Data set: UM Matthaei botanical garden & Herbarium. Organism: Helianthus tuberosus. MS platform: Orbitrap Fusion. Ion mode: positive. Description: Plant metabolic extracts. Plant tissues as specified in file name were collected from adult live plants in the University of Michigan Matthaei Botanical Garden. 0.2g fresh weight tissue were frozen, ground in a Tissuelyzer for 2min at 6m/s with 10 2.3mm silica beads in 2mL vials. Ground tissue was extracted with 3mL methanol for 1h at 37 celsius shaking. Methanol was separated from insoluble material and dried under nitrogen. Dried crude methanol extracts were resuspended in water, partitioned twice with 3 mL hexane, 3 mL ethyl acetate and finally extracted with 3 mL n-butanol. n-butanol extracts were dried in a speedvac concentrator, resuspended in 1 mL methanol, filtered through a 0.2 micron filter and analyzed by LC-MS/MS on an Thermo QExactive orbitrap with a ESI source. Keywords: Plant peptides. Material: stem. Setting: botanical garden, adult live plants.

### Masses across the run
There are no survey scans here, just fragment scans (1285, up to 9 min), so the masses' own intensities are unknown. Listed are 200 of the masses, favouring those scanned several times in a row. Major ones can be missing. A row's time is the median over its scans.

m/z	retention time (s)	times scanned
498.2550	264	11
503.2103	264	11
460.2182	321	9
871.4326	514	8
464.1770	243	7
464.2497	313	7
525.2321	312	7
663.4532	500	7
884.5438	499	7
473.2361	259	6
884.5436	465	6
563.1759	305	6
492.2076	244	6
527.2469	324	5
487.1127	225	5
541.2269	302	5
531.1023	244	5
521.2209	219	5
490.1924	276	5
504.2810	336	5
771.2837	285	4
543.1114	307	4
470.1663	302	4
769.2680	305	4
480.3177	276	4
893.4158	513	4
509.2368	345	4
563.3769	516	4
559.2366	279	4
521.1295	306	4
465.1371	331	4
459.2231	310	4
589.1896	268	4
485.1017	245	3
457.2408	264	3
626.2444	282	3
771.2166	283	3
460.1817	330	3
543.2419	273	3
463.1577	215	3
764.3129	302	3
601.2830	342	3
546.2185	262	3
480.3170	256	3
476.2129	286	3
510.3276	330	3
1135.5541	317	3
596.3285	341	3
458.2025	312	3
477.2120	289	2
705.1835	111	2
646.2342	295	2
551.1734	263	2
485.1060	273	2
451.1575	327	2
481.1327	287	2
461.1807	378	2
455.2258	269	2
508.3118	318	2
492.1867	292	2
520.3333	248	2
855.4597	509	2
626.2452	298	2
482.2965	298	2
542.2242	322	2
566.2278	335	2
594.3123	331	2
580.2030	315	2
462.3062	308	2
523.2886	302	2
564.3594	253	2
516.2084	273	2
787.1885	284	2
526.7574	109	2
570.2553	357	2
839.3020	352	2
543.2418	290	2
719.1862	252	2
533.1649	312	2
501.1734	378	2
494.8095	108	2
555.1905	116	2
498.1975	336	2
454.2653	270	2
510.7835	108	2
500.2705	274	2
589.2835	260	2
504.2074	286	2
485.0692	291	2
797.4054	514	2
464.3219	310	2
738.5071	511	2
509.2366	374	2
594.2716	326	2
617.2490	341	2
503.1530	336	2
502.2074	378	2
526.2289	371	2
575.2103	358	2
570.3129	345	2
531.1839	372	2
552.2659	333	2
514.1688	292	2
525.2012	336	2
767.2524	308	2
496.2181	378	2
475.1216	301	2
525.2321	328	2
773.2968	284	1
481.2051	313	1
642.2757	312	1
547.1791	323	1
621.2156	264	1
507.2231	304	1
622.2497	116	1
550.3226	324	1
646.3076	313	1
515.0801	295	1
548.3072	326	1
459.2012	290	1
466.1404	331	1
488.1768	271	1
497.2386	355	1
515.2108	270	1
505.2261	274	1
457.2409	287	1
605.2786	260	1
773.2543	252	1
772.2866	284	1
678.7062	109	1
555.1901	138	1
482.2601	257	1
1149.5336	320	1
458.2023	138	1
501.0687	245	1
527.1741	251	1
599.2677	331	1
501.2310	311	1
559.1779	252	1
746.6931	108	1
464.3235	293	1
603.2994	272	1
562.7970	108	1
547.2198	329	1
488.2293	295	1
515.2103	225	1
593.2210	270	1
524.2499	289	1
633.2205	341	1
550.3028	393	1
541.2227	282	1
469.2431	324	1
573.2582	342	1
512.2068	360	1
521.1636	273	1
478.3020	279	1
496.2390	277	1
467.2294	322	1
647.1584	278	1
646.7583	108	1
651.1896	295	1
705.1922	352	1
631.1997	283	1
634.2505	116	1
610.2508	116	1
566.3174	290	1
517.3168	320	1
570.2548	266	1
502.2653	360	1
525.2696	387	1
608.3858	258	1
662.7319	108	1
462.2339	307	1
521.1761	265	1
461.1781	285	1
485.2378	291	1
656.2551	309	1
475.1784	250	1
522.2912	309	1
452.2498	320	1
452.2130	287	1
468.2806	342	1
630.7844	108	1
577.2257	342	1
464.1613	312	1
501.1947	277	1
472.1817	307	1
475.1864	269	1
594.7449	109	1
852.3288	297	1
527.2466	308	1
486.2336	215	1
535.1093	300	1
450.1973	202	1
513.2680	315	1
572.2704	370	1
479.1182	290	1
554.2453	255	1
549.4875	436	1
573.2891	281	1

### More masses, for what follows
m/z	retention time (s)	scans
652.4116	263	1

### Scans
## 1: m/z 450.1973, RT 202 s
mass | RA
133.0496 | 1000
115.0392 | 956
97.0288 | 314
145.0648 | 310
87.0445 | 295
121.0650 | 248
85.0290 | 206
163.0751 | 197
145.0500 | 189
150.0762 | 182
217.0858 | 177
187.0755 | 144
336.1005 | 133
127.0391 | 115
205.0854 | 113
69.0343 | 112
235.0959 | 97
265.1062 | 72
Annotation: [M+NH4]+ of C19H28O11: osmanthuside H, OCC1(O)COC(OCC2OC(OCCc3ccc(O)cc3)C(O)C(O)C2O)C1O, or an isomer much like it. Estimated probability 0.92. Likely class: Phenols.
Peaks:
235.0959 = C13H15O4+
217.0858 = C13H13O3+
205.0854 = C12H13O3+
187.0755 = C12H11O2+
163.0751 = C10H11O2+
150.0762 = C5H12NO4+
145.0648 = C10H9O+
145.0500 = C6H9O4+
133.0496 = C5H9O4+
127.0391 = C6H7O3+
121.0650 = C8H9O+
115.0392 = C5H7O3+
97.0288 = C5H5O2+
87.0445 = C4H7O2+
85.0290 = C4H5O2+
69.0343 = C4H5O+

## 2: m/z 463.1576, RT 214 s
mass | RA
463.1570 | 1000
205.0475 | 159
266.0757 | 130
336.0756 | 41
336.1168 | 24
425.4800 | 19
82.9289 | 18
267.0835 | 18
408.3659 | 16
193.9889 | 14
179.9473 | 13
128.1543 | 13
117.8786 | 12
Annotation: [M+Na]+ of C21H28O10; best candidate, uncertain: COc1cc(C(O)C(CO)Oc2c(OC)cc(C(O)C(O)CO)cc2OC)ccc1O. A better scan would help confirm this. Estimated probability 0.58.
Ranked candidates for C21H28O10 [M+Na]+:
COc1cc(C(O)C(CO)Oc2c(OC)cc(C(O)C(O)CO)cc2OC)ccc1O (58%)
none of these (42%)
Peaks:
463.1570 = C21H28NaO10+ (precursor)
267.0835 = C11H16NaO6+ (C10H12O4 lost)
266.0757 = C11H15NaO6+•
205.0475 = C9H10NaO4+

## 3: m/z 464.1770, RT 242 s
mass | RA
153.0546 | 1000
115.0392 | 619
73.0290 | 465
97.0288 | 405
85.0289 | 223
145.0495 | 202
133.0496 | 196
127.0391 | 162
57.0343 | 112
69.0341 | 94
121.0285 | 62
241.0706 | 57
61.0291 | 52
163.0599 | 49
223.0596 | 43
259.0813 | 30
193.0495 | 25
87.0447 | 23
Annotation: Gaultherin, C19H26O12, [M+NH4]+, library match (level 2). SMILES COC(=O)c1ccccc1OC1OC(COC2OCC(O)C(O)C2O)C(O)C(O)C1O Stereochemistry is not determined.
Peaks:
259.0813 = C11H15O7+
241.0706 = C11H13O6+
223.0596 = C11H11O5+
193.0495 = C10H9O4+
163.0599 = C6H11O5+
153.0546 = C8H9O3+
145.0495 = C6H9O4+
133.0496 = C5H9O4+
127.0391 = C6H7O3+
121.0285 = C7H5O2+
115.0392 = C5H7O3+
97.0288 = C5H5O2+
87.0447 = C4H7O2+
85.0289 = C4H5O2+
73.0290 = C3H5O2+
69.0341 = C4H5O+
61.0291 = C2H5O2+
57.0343 = C3H5O+

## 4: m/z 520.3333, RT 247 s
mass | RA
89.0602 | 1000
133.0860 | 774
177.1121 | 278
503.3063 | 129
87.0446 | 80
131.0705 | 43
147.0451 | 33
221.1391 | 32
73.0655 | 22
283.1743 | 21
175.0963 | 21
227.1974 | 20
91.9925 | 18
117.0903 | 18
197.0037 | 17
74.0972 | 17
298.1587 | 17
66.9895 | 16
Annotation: C22H46O12, seen as [M+NH4]+. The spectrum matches undecaethylene glycol, OCCOCCOCCOCCOCCOCCOCCOCCOCCOCCOCCO (MSI level 2). (Organic oxygen compounds > Organooxygen compounds).
Peaks:
503.3063 = C22H47O12+ (NH3 lost)
221.1391 = C10H21O5+ (*CCOCCOCCOCCOCCO)
177.1121 = C8H17O4+ (*CCOCCOCCOCCO)
175.0963 = C8H15O4+
133.0860 = C6H13O3+ (*CCOCCOCCO)
131.0705 = C6H11O3+
89.0602 = C4H9O2+ (*CCOCCO)
87.0446 = C4H7O2+
73.0655 = C4H9O+

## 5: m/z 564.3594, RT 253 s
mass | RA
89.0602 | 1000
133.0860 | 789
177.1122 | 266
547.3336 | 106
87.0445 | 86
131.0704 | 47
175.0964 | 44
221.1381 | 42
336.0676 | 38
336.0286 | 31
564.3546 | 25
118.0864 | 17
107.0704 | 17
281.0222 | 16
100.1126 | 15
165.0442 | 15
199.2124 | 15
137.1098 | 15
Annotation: Level 3: C24H50O13 | [M+NH4]+ | dodecaethylene glycol or isomer | C(COCCOCCOCCOCCOCCOCCOCCOCCOCCOCCO)OCCO. Belongs to Organooxygen compounds.
Peaks:
564.3546 = C24H54NO13+ (precursor)
547.3336 = C24H51O13+ (NH3 lost)
221.1381 = C10H21O5+
177.1122 = C8H17O4+
175.0964 = C8H15O4+
133.0860 = C6H13O3+
131.0704 = C6H11O3+
89.0602 = C4H9O2+
87.0445 = C4H7O2+

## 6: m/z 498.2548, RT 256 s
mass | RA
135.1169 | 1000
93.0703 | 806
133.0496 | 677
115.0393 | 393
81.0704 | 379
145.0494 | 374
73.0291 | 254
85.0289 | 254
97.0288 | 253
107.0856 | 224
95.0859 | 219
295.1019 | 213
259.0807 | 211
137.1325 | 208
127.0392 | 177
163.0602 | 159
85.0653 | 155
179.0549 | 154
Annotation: C21H40NO12+; most likely C21H36O12 as [M+NH4]+. No structure assigned. Estimated probability 0.99.
Peaks:
295.1019 = C11H19O9+
259.0807 = C11H15O7+
179.0549 = C6H11O6+
163.0602 = C6H11O5+
145.0494 = C6H9O4+
137.1325 = C10H17+
135.1169 = C10H15+
133.0496 = C5H9O4+
127.0392 = C6H7O3+
115.0393 = C5H7O3+
107.0856 = C8H11+
97.0288 = C5H5O2+
95.0859 = C7H11+
93.0703 = C7H9+
85.0653 = C5H9O+
85.0289 = C4H5O2+
81.0704 = C6H9+
73.0291 = C3H5O2+

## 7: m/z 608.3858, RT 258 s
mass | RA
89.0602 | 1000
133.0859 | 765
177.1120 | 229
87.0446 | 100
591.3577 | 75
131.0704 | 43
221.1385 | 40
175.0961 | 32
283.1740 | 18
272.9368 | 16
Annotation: Tentative: HO-PEG13-OH (C26H54O14, [M+NH4]+), OCCOCCOCCOCCOCCOCCOCCOCCOCCOCCOCCOCCOCCO, or a close isomer.
Peaks:
221.1385 = C10H21O5+
177.1120 = C8H17O4+
133.0859 = C6H13O3+
89.0602 = C4H9O2+
87.0446 = C4H7O2+

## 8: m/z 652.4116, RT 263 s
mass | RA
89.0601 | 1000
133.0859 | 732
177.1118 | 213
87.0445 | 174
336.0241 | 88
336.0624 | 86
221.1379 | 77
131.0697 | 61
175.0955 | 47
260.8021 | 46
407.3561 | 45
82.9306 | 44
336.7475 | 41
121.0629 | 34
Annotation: [M+NH4]+ of C28H58O15. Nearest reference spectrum HO-PEG14-OH, O(CCOCCOCCOCCOCCO)CCOCCOCCOCCOCCOCCOCCOCCOCCO; the fit is partial, so an isomer is as likely.
Peaks:
221.1379 = C10H21O5+
177.1118 = C8H17O4+
133.0859 = C6H13O3+
131.0697 = C6H11O3+
89.0601 = C4H9O2+
87.0445 = C4H7O2+

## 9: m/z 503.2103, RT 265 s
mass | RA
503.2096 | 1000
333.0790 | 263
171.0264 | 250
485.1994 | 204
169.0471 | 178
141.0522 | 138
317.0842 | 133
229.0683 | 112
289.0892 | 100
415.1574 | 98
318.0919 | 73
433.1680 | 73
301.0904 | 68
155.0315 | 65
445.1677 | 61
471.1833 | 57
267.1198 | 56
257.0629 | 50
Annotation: Comes out with scan 6, and the two masses fit one molecule, C21H36O12, as [M+NH4]+ there and [M+Na]+ here. The ion is then C21H36NaO12+.
Peaks:
503.2096 = C21H36NaO12+ (precursor)
485.1994 = C21H34NaO11+ (H2O lost)
471.1833 = C20H32NaO11+ (CH4O lost)
445.1677 = C18H30NaO11+ (C3H6O lost)
433.1680 = C17H30NaO11+ (C4H6O lost)
415.1574 = C17H28NaO10+ (C4H8O2 lost)
333.0790 = C11H18NaO10+ (C10H18O2 lost)
317.0842 = C11H18NaO9+ (C10H18O3 lost)
301.0904 = C11H18NaO8+
289.0892 = C10H18NaO8+
267.1198 = C12H20NaO5+
257.0629 = C9H14NaO7+
229.0683 = C8H14NaO6+
171.0264 = C5H8NaO5+
169.0471 = C6H10NaO4+
155.0315 = C5H8NaO4+
141.0522 = C5H10NaO3+

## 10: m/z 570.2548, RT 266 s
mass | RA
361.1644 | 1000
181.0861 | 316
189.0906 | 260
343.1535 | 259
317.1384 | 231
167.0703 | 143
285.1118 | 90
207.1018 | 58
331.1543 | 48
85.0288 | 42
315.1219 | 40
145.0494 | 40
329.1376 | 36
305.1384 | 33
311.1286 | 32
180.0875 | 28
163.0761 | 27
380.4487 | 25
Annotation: [M+NH4]+ of C27H36O12; a weak lead is COc1cc(C2Oc3c(OC)cc(CCCO)cc3C2COC2OC(CO)C(O)C(O)C2O)cc(OC)c1O or something close to it. Estimated probability 0.52.
Peaks:
361.1644 = C20H25O6+
343.1535 = C20H23O5+
331.1543 = C19H23O5+
317.1384 = C18H21O5+
315.1219 = C18H19O5+
285.1118 = C17H17O4+
207.1018 = C12H15O3+
189.0906 = C12H13O2+
181.0861 = C10H13O3+
167.0703 = C9H11O3+
145.0494 = C6H9O4+
85.0288 = C4H5O2+

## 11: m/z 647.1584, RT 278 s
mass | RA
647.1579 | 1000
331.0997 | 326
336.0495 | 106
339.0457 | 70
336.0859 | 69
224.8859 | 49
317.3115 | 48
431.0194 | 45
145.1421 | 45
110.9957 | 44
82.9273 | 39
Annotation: Likely COc1cc(-c2oc3cc(O)cc(O)c3c(=O)c2OCC2OC(OC3OC(C)C(O)C(O)C3O)C(O)C(O)C2O)ccc1O or a close isomer (C28H32O16, [M+Na]+). Estimated probability 0.74. Likely class: Flavonoids.
Ranked candidates for C28H32O16 [M+Na]+:
COc1cc(-c2oc3cc(O)cc(O)c3c(=O)c2OCC2OC(OC3OC(C)C(O)C(O)C3O)C(O)C(O)C2O)ccc1O (20%)
isorhamnetin-3-O-rutinoside, COc1cc(-c2oc3cc(O)cc(O)c3c(=O)c2OC2OC(COC3OC(C)C(O)C(O)C3O)C(O)C(O)C2O)ccc1O (12%)
COc1cc(-c2oc3cc(OC4OC(COC5OC(C)C(O)C(O)C5O)C(O)C(O)C4O)cc(O)c3c(=O)c2O)ccc1O (7%)
COc1cc(-c2oc3cc(O)cc(O)c3c(=O)c2OC2OC(CO)C(OC3OC(C)C(O)C(O)C3O)C(O)C2O)ccc1O (7%)
COc1cc(-c2oc3cc(O)cc(O)c3c(=O)c2O)ccc1OC1OC(CO)C(O)C(O)C1OC1OC(C)C(O)C(O)C1O (5%)
none of these (49%)
Peaks:
647.1579 = C28H32NaO16+ (precursor)
336.0859 = C16H16O8+•
336.0495 = C15H12O9+•
331.0997 = C12H20NaO9+

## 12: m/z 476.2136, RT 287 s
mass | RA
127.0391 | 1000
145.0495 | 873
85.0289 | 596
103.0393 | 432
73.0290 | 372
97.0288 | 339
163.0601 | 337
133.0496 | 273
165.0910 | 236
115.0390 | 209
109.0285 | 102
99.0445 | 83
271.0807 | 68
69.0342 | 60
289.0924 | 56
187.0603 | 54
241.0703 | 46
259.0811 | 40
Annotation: [M+NH4]+ of C21H30O11. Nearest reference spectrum 2-(hydroxymethyl)-6-[[3,4,5-trihydroxy-6-(4-prop-2-enylphenoxy)oxan-2-yl]methoxy]oxane-3,4,5-triol, C=CCc1ccc(OC2OC(COC3OC(CO)C(O)C(O)C3O)C(O)C(O)C2O)cc1; the fit is partial, so an isomer is as likely. Belongs to Organic oxygen compounds / Organooxygen compounds.
Peaks:
289.0924 = C12H17O8+ (C9H17NO3 lost)
271.0807 = C12H15O7+
163.0601 = C6H11O5+
145.0495 = C6H9O4+
127.0391 = C6H7O3+
109.0285 = C6H5O2+
103.0393 = C4H7O3+
99.0445 = C5H7O2+
97.0288 = C5H5O2+
85.0289 = C4H5O2+
69.0342 = C4H5O+

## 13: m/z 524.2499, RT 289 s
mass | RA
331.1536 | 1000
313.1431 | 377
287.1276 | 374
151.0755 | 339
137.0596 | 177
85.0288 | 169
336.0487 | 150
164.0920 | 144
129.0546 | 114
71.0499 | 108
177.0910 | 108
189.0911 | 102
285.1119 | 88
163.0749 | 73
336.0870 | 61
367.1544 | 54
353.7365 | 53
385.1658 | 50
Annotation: Tentative: Icariside E4 (C26H34O10, [M+NH4]+), COc1cc(C2Oc3c(OC)cc(CCCO)cc3C2CO)ccc1OC1OC(C)C(O)C(O)C1O, or a close isomer.
Peaks:
331.1536 = C19H23O5+ (C7H15NO5 lost)
313.1431 = C19H21O4+
287.1276 = C17H19O4+
177.0910 = C11H13O2+
164.0920 = C6H14NO4+
163.0749 = C10H11O2+
151.0755 = C9H11O2+
137.0596 = C8H9O2+
129.0546 = C6H9O3+
85.0288 = C4H5O2+
71.0499 = C4H7O+

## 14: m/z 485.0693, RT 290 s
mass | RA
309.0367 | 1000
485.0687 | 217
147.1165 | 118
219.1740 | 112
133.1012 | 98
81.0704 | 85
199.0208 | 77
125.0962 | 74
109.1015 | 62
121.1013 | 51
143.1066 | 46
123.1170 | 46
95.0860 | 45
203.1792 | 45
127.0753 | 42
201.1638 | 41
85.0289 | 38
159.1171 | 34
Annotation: Likely Kaempferol 3-glucuronide, O=C(O)C1OC(Oc2c(-c3ccc(O)cc3)oc3cc(O)cc(O)c3c2=O)C(O)C(O)C1O or a close isomer (C21H18O12, [M+Na]+). Estimated probability 0.80.
Peaks:
485.0687 = C21H18NaO12+ (precursor)
309.0367 = C15H10NaO6+ (C6H8O6 lost)
199.0208 = C6H8NaO6+
133.1012 = C10H13+
127.0753 = C7H11O2+
121.1013 = C9H13+
95.0860 = C7H11+
81.0704 = C6H9+

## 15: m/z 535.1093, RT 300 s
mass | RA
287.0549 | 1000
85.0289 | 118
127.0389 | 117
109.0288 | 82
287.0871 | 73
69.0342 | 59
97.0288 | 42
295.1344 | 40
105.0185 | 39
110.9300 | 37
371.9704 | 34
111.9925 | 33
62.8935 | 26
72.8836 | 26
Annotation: Likely UNII-Y21Y84KXUM, O=C(O)CC(=O)OCC1OC(Oc2c(-c3ccc(O)cc3)oc3cc(O)cc(O)c3c2=O)C(O)C(O)C1O or a close isomer (C24H22O14, [M+H]+). Estimated probability 0.74. Likely class: Flavonoids.
Peaks:
287.0549 = C15H11O6+
127.0389 = C6H7O3+
109.0288 = C6H5O2+
97.0288 = C5H5O2+
85.0289 = C4H5O2+
69.0342 = C4H5O+

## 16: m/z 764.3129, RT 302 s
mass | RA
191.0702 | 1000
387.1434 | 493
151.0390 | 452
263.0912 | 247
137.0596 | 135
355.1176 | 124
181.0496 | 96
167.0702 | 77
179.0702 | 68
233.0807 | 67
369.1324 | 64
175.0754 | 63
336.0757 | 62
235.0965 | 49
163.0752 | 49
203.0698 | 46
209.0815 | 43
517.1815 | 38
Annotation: [M+NH4]+ of C37H46O16; a weak lead is COc1cc(C2OC(c3cc(OC)c(OC(CO)C(O)c4ccc(OC5OC(CO)C(O)C(O)C5O)c(OC)c4)c(OC)c3)C3COCC23)ccc1O or something close to it. Estimated probability 0.52. Likely class: Lignan glycosides.
Peaks:
387.1434 = C21H23O7+
369.1324 = C21H21O6+
355.1176 = C20H19O6+
263.0912 = C14H15O5+
235.0965 = C13H15O4+
233.0807 = C13H13O4+
209.0815 = C11H13O4+
203.0698 = C12H11O3+
191.0702 = C11H11O3+
181.0496 = C9H9O4+
179.0702 = C10H11O3+
175.0754 = C11H11O2+
167.0702 = C9H11O3+
163.0752 = C10H11O2+
151.0390 = C8H7O3+
137.0596 = C8H9O2+

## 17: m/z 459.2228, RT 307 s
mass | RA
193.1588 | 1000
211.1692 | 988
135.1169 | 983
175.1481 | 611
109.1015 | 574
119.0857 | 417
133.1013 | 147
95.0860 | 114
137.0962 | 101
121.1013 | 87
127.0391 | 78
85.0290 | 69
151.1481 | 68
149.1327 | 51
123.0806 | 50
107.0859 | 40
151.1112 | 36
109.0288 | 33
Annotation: [M+H]+ of C22H34O10; a weak lead is CC1=CC(=O)CC(C)(C)C1CCC(C)OC1OC(COC(=O)CC(=O)O)C(O)C(O)C1O or something close to it. Estimated probability 0.70. Likely class: Fatty Acyls.
Peaks:
211.1692 = C13H23O2+
193.1588 = C13H21O+
175.1481 = C13H19+
151.1481 = C11H19+
149.1327 = C11H17+
137.0962 = C9H13O+
135.1169 = C10H15+
133.1013 = C10H13+
127.0391 = C6H7O3+
123.0806 = C8H11O+
121.1013 = C9H13+
119.0857 = C9H11+
109.1015 = C8H13+
95.0860 = C7H11+
85.0290 = C4H5O2+

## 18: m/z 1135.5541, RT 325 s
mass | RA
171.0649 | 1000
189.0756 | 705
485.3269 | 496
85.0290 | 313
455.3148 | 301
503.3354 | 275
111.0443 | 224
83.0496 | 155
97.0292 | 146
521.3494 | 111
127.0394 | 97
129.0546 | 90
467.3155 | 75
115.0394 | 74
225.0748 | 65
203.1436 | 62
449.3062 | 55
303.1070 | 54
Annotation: [M+H]+ of C54H86O25; a weak lead is CC(=O)OC1C(O)C(OC2C(OC(=O)C34CCC(C)(C)CC3C3=CCC5C6(C)CC(O)C(OC7OC(CO)C(O)C(O)C7O)C(CO)(CO)C6CCC5(C)C3(C)CC4O)OCC(O)C2O)OC(C)C1OC1OCC(O)C(O)C1O or something close to it. Estimated probability 0.52. Likely class: Prenol lipids.
Peaks:
503.3354 = C30H47O6+
485.3269 = C30H45O5+
467.3155 = C30H43O4+
455.3148 = C29H43O4+
449.3062 = C30H41O3+
303.1070 = C13H19O8+
203.1436 = C14H19O+
189.0756 = C8H13O5+
171.0649 = C8H11O4+
129.0546 = C6H9O3+
127.0394 = C6H7O3+
115.0394 = C5H7O3+
111.0443 = C6H7O2+
97.0292 = C5H5O2+
85.0290 = C4H5O2+
83.0496 = C5H7O+

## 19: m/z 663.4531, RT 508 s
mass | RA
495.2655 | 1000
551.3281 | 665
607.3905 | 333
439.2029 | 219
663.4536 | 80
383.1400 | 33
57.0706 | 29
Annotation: Tris(2,4-di-tert-butylphenyl)phosphate, C42H63O4P, [M+H]+, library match (level 2). SMILES CC(C)(C)c1ccc(OP(=O)(Oc2ccc(C(C)(C)C)cc2C(C)(C)C)Oc2ccc(C(C)(C)C)cc2C(C)(C)C)c(C(C)(C)C)c1 No standard was run, so an isomer is possible.
Peaks:
663.4536 = C42H64O4P+ (precursor)
607.3905 = C38H56O4P+ (C4H8 lost)
551.3281 = C34H48O4P+ (C8H16 lost)
495.2655 = C30H40O4P+ (C12H24 lost)
439.2029 = C26H32O4P+
383.1400 = C22H24O4P+

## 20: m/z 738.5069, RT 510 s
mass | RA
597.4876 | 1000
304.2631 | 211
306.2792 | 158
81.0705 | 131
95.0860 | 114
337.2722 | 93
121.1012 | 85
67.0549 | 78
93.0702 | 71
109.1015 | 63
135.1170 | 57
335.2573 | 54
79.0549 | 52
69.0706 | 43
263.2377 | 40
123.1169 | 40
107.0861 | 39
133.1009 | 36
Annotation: [M+H]+ of PE 36:5, C41H72NO8P (rule-based lipid annotation).
Peaks:
335.2573 = C21H35O3+
306.2792 = C20H36NO+
304.2631 = C20H34NO+
263.2377 = C18H31O+
135.1170 = C10H15+
123.1169 = C9H15+
121.1012 = C9H13+
109.1015 = C8H13+
95.0860 = C7H11+
93.0702 = C7H9+
81.0705 = C6H9+
79.0549 = C6H7+
69.0706 = C5H9+
67.0549 = C5H7+

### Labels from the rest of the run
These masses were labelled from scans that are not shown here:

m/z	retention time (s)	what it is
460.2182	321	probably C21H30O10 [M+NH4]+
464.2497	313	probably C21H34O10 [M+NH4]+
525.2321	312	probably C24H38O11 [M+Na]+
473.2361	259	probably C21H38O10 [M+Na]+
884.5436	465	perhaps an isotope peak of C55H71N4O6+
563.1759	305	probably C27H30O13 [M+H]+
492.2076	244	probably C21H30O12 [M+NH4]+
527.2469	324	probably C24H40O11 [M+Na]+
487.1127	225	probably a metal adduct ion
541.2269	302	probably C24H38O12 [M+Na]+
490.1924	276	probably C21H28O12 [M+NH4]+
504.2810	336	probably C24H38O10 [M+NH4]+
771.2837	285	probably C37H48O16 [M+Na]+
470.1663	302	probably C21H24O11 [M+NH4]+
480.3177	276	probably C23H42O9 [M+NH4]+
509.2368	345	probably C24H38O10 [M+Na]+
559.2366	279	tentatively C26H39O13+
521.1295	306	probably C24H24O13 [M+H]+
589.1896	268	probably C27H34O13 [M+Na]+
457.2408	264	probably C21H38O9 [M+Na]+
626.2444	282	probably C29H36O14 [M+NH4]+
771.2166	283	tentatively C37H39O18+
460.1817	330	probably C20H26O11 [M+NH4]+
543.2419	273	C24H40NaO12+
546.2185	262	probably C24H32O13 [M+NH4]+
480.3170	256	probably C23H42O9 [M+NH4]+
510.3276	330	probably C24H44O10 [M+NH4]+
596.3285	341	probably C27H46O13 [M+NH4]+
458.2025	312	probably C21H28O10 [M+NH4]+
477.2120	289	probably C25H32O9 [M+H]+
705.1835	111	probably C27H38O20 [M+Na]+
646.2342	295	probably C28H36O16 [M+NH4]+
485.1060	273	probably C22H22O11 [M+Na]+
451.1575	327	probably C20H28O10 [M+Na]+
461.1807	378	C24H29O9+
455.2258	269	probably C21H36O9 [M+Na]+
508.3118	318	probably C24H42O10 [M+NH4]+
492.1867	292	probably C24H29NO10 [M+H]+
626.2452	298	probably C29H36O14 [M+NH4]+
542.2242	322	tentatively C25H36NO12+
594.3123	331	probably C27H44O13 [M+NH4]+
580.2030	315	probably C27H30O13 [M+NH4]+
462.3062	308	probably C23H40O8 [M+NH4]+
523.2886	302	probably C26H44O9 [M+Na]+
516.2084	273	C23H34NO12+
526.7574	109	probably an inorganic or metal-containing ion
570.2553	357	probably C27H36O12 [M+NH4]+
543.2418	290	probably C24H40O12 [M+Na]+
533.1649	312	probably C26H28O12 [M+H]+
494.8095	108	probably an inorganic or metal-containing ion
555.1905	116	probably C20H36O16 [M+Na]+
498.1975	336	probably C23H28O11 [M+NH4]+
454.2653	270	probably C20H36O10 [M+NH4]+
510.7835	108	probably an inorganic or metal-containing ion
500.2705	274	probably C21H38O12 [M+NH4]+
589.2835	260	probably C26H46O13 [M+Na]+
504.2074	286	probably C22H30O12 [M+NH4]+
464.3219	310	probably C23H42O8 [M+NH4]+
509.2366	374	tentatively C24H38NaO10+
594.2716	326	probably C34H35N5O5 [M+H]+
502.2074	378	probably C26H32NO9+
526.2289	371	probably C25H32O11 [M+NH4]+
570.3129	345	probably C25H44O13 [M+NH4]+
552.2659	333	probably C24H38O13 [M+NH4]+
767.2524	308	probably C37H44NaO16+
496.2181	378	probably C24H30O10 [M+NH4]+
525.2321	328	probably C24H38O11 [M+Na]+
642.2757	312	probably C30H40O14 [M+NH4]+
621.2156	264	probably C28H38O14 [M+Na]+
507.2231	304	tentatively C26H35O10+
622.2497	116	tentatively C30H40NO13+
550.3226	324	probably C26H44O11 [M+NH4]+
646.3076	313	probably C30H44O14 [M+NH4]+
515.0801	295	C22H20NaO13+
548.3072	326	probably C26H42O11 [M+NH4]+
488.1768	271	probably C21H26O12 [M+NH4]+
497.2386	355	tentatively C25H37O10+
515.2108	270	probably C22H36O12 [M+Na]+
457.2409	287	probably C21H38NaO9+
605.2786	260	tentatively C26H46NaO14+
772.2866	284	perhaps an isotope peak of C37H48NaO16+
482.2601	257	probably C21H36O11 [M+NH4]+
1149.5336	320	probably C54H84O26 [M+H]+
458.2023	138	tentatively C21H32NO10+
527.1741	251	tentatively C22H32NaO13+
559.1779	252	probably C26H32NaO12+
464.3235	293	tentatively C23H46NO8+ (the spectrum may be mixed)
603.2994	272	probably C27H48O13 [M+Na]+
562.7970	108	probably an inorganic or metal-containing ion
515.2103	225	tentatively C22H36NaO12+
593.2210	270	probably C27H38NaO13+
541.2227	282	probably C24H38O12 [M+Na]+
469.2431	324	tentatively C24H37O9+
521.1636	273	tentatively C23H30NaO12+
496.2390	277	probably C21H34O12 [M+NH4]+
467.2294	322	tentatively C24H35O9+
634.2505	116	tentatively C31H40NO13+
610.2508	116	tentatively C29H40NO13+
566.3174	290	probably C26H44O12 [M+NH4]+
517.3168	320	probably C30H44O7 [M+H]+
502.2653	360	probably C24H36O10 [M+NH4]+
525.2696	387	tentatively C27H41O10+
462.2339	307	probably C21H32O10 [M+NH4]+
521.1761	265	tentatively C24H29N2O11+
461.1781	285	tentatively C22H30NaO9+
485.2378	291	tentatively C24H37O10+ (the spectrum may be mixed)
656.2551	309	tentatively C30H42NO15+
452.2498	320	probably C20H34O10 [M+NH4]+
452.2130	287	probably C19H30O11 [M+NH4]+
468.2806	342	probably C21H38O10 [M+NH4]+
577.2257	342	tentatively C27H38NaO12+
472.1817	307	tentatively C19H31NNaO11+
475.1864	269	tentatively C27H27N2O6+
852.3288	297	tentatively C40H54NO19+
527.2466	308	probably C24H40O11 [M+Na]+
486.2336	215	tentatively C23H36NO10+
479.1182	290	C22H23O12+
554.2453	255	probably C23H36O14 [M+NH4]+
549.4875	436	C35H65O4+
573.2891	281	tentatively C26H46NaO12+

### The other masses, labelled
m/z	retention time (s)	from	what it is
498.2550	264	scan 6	probably C21H36O12 [M+NH4]+
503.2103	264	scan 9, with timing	probably [M+Na]+ of the molecule that gives 498.2550 (C21H36O12)
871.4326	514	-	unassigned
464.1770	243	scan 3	putatively Gaultherin or an isomer, C19H26O12 [M+NH4]+
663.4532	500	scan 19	putatively Tris(2,4-di-tert-butylphenyl)phosphate, C42H63O4P [M+H]+, usually a lab contaminant
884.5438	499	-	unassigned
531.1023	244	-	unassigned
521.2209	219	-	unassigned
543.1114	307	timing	probably [M+Na]+ of the molecule that gives 521.1295 (C24H24O13)
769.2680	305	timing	probably [M+Na]+ of the molecule that gives 764.3129 (C37H46O16)
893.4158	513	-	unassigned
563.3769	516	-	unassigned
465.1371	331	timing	probably [M+Na]+ of the molecule that gives 460.1817 (C20H26O11)
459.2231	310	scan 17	tentatively CC1=CC(=O)CC(C)(C)C1CCC(C)OC1OC(COC(=O)CC(=O)O)C(O)C(O)C1O or an isomer, C22H34O10 [M+H]+
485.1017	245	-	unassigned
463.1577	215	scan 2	tentatively COc1cc(C(O)C(CO)Oc2c(OC)cc(C(O)C(O)CO)cc2OC)ccc1O, C21H28O10 [M+Na]+
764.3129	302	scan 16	tentatively COc1cc(C2OC(c3cc(OC)c(OC(CO)C(O)c4ccc(OC5OC(CO)C(O)C(O)C5O)c(OC)c4)c(OC)c3)C3COCC23)ccc1O or an isomer, C37H46O16 [M+NH4]+
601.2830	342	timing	probably [M+Na]+ of the molecule that gives 596.3285 (C27H46O13)
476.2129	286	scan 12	tentatively 2-(hydroxymethyl)-6-[[3,4,5-trihydroxy-6-(4-prop-2-enylphenoxy)oxan-2-yl]methoxy]oxane-3,4,5-triol or an isomer, C21H30O11 [M+NH4]+
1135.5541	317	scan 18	tentatively CC(=O)OC1C(O)C(OC2C(OC(=O)C34CCC(C)(C)CC3C3=CCC5C6(C)CC(O)C(OC7OC(CO)C(O)C(O)C7O)C(CO)(CO)C6CCC5(C)C3(C)CC4O)OCC(O)C2O)OC(C)C1OC1OCC(O)C(O)C1O or an isomer, C54H86O25 [M+H]+
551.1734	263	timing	probably [M+Na]+ of the molecule that gives 546.2185 (C24H32O13)
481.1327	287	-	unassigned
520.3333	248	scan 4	putatively undecaethylene glycol, C22H46O12 [M+NH4]+, usually a lab contaminant
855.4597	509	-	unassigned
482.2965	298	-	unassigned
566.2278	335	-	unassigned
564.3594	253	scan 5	tentatively dodecaethylene glycol or an isomer, C24H50O13 [M+NH4]+, usually a lab contaminant
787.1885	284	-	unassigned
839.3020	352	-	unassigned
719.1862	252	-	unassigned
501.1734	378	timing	probably [M+Na]+ of the molecule that gives 496.2181 (C24H30O10)
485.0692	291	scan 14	likely Kaempferol 3-glucuronide or an isomer, C21H18O12 [M+Na]+
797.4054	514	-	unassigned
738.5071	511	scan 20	PE 36:5, C41H72NO8P [M+H]+
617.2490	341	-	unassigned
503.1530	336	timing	probably [M+Na]+ of the molecule that gives 498.1975 (C23H28O11)
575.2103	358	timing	probably [M+Na]+ of the molecule that gives 570.2553 (C27H36O12)
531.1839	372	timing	probably [M+Na]+ of the molecule that gives 526.2289 (C25H32O11)
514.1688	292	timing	probably [M+Na]+ of the molecule that gives 492.1867 (C24H29NO10)
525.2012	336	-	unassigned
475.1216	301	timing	probably [M+Na]+ of the molecule that gives 470.1663 (C21H24O11)
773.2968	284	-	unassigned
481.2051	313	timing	probably [M+Na]+ of the molecule that gives 459.2231 (C22H34O10)
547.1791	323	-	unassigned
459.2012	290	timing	probably [M+H-H2O]+ of the molecule that gives 477.2120 (C25H32O9)
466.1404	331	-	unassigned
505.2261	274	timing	probably [M+Na]+ of the molecule that gives 500.2705 (C21H38O12)
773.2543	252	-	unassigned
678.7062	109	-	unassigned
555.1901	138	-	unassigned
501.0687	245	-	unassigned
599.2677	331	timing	probably [M+Na]+ of the molecule that gives 594.3123 (C27H44O13)
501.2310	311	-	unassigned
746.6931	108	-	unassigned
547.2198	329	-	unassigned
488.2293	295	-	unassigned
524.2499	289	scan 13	tentatively Icariside E4 or an isomer, C26H34O10 [M+NH4]+
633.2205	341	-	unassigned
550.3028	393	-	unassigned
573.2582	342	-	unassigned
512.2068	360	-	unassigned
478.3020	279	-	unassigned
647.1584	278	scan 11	likely COc1cc(-c2oc3cc(O)cc(O)c3c(=O)c2OCC2OC(OC3OC(C)C(O)C(O)C3O)C(O)C(O)C2O)ccc1O or an isomer, C28H32O16 [M+Na]+
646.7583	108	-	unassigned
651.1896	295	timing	probably [M+Na]+ of the molecule that gives 646.2342 (C28H36O16)
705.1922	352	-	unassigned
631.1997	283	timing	probably [M+Na]+ of the molecule that gives 626.2444 (C29H36O14)
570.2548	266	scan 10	tentatively COc1cc(C2Oc3c(OC)cc(CCCO)cc3C2COC2OC(CO)C(O)C(O)C2O)cc(OC)c1O or an isomer, C27H36O12 [M+NH4]+
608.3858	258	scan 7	tentatively HO-PEG13-OH or an isomer, C26H54O14 [M+NH4]+, usually a lab contaminant
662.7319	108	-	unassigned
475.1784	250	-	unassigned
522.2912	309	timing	probably [M+NH4]+ of the molecule that gives 527.2466 (C24H40O11)
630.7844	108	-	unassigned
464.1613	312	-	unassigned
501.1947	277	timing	probably [M+Na]+ of the molecule that gives 496.2390 (C21H34O12)
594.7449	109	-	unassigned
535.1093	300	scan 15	likely UNII-Y21Y84KXUM or an isomer, C24H22O14 [M+H]+
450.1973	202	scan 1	osmanthuside H or an isomer, C19H28O11 [M+NH4]+
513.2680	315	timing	probably [M+Na]+ of the molecule that gives 508.3118 (C24H42O10)
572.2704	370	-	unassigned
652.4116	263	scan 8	tentatively HO-PEG14-OH or an isomer, C28H58O15 [M+NH4]+, usually a lab contaminant

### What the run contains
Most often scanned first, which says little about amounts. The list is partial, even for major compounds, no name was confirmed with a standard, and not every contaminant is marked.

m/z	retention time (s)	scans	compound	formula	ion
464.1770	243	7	putatively Gaultherin or an isomer	C19H26O12	[M+NH4]+
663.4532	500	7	putatively Tris(2,4-di-tert-butylphenyl)phosphate, usually a lab contaminant	C42H63O4P	[M+H]+
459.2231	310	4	tentatively CC1=CC(=O)CC(C)(C)C1CCC(C)OC1OC(COC(=O)CC(=O)O)C(O)C(O)C1O or an isomer	C22H34O10	[M+H]+
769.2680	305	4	tentatively COc1cc(C2OC(c3cc(OC)c(OC(CO)C(O)c4ccc(OC5OC(CO)C(O)C(O)C5O)c(OC)c4)c(OC)c3)C3COCC23)ccc1O or an isomer	C37H46O16	probably [M+Na]+
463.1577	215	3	tentatively COc1cc(C(O)C(CO)Oc2c(OC)cc(C(O)C(O)CO)cc2OC)ccc1O	C21H28O10	[M+Na]+
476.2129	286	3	tentatively 2-(hydroxymethyl)-6-[[3,4,5-trihydroxy-6-(4-prop-2-enylphenoxy)oxan-2-yl]methoxy]oxane-3,4,5-triol or an isomer	C21H30O11	[M+NH4]+
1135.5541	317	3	tentatively CC(=O)OC1C(O)C(OC2C(OC(=O)C34CCC(C)(C)CC3C3=CCC5C6(C)CC(O)C(OC7OC(CO)C(O)C(O)C7O)C(CO)(CO)C6CCC5(C)C3(C)CC4O)OCC(O)C2O)OC(C)C1OC1OCC(O)C(O)C1O or an isomer	C54H86O25	[M+H]+
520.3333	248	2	putatively undecaethylene glycol, usually a lab contaminant	C22H46O12	[M+NH4]+
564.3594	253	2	tentatively dodecaethylene glycol or an isomer, usually a lab contaminant	C24H50O13	[M+NH4]+
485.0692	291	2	likely Kaempferol 3-glucuronide or an isomer	C21H18O12	[M+Na]+
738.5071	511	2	PE 36:5	C41H72NO8P	[M+H]+
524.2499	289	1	tentatively Icariside E4 or an isomer	C26H34O10	[M+NH4]+
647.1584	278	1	likely COc1cc(-c2oc3cc(O)cc(O)c3c(=O)c2OCC2OC(OC3OC(C)C(O)C(O)C3O)C(O)C(O)C2O)ccc1O or an isomer	C28H32O16	[M+Na]+
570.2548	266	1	tentatively COc1cc(C2Oc3c(OC)cc(CCCO)cc3C2COC2OC(CO)C(O)C(O)C2O)cc(OC)c1O or an isomer	C27H36O12	[M+NH4]+
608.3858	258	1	tentatively HO-PEG13-OH or an isomer, usually a lab contaminant	C26H54O14	[M+NH4]+
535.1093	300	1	likely UNII-Y21Y84KXUM or an isomer	C24H22O14	[M+H]+
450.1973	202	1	osmanthuside H or an isomer	C19H28O11	[M+NH4]+
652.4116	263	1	tentatively HO-PEG14-OH or an isomer, usually a lab contaminant	C28H58O15	[M+NH4]+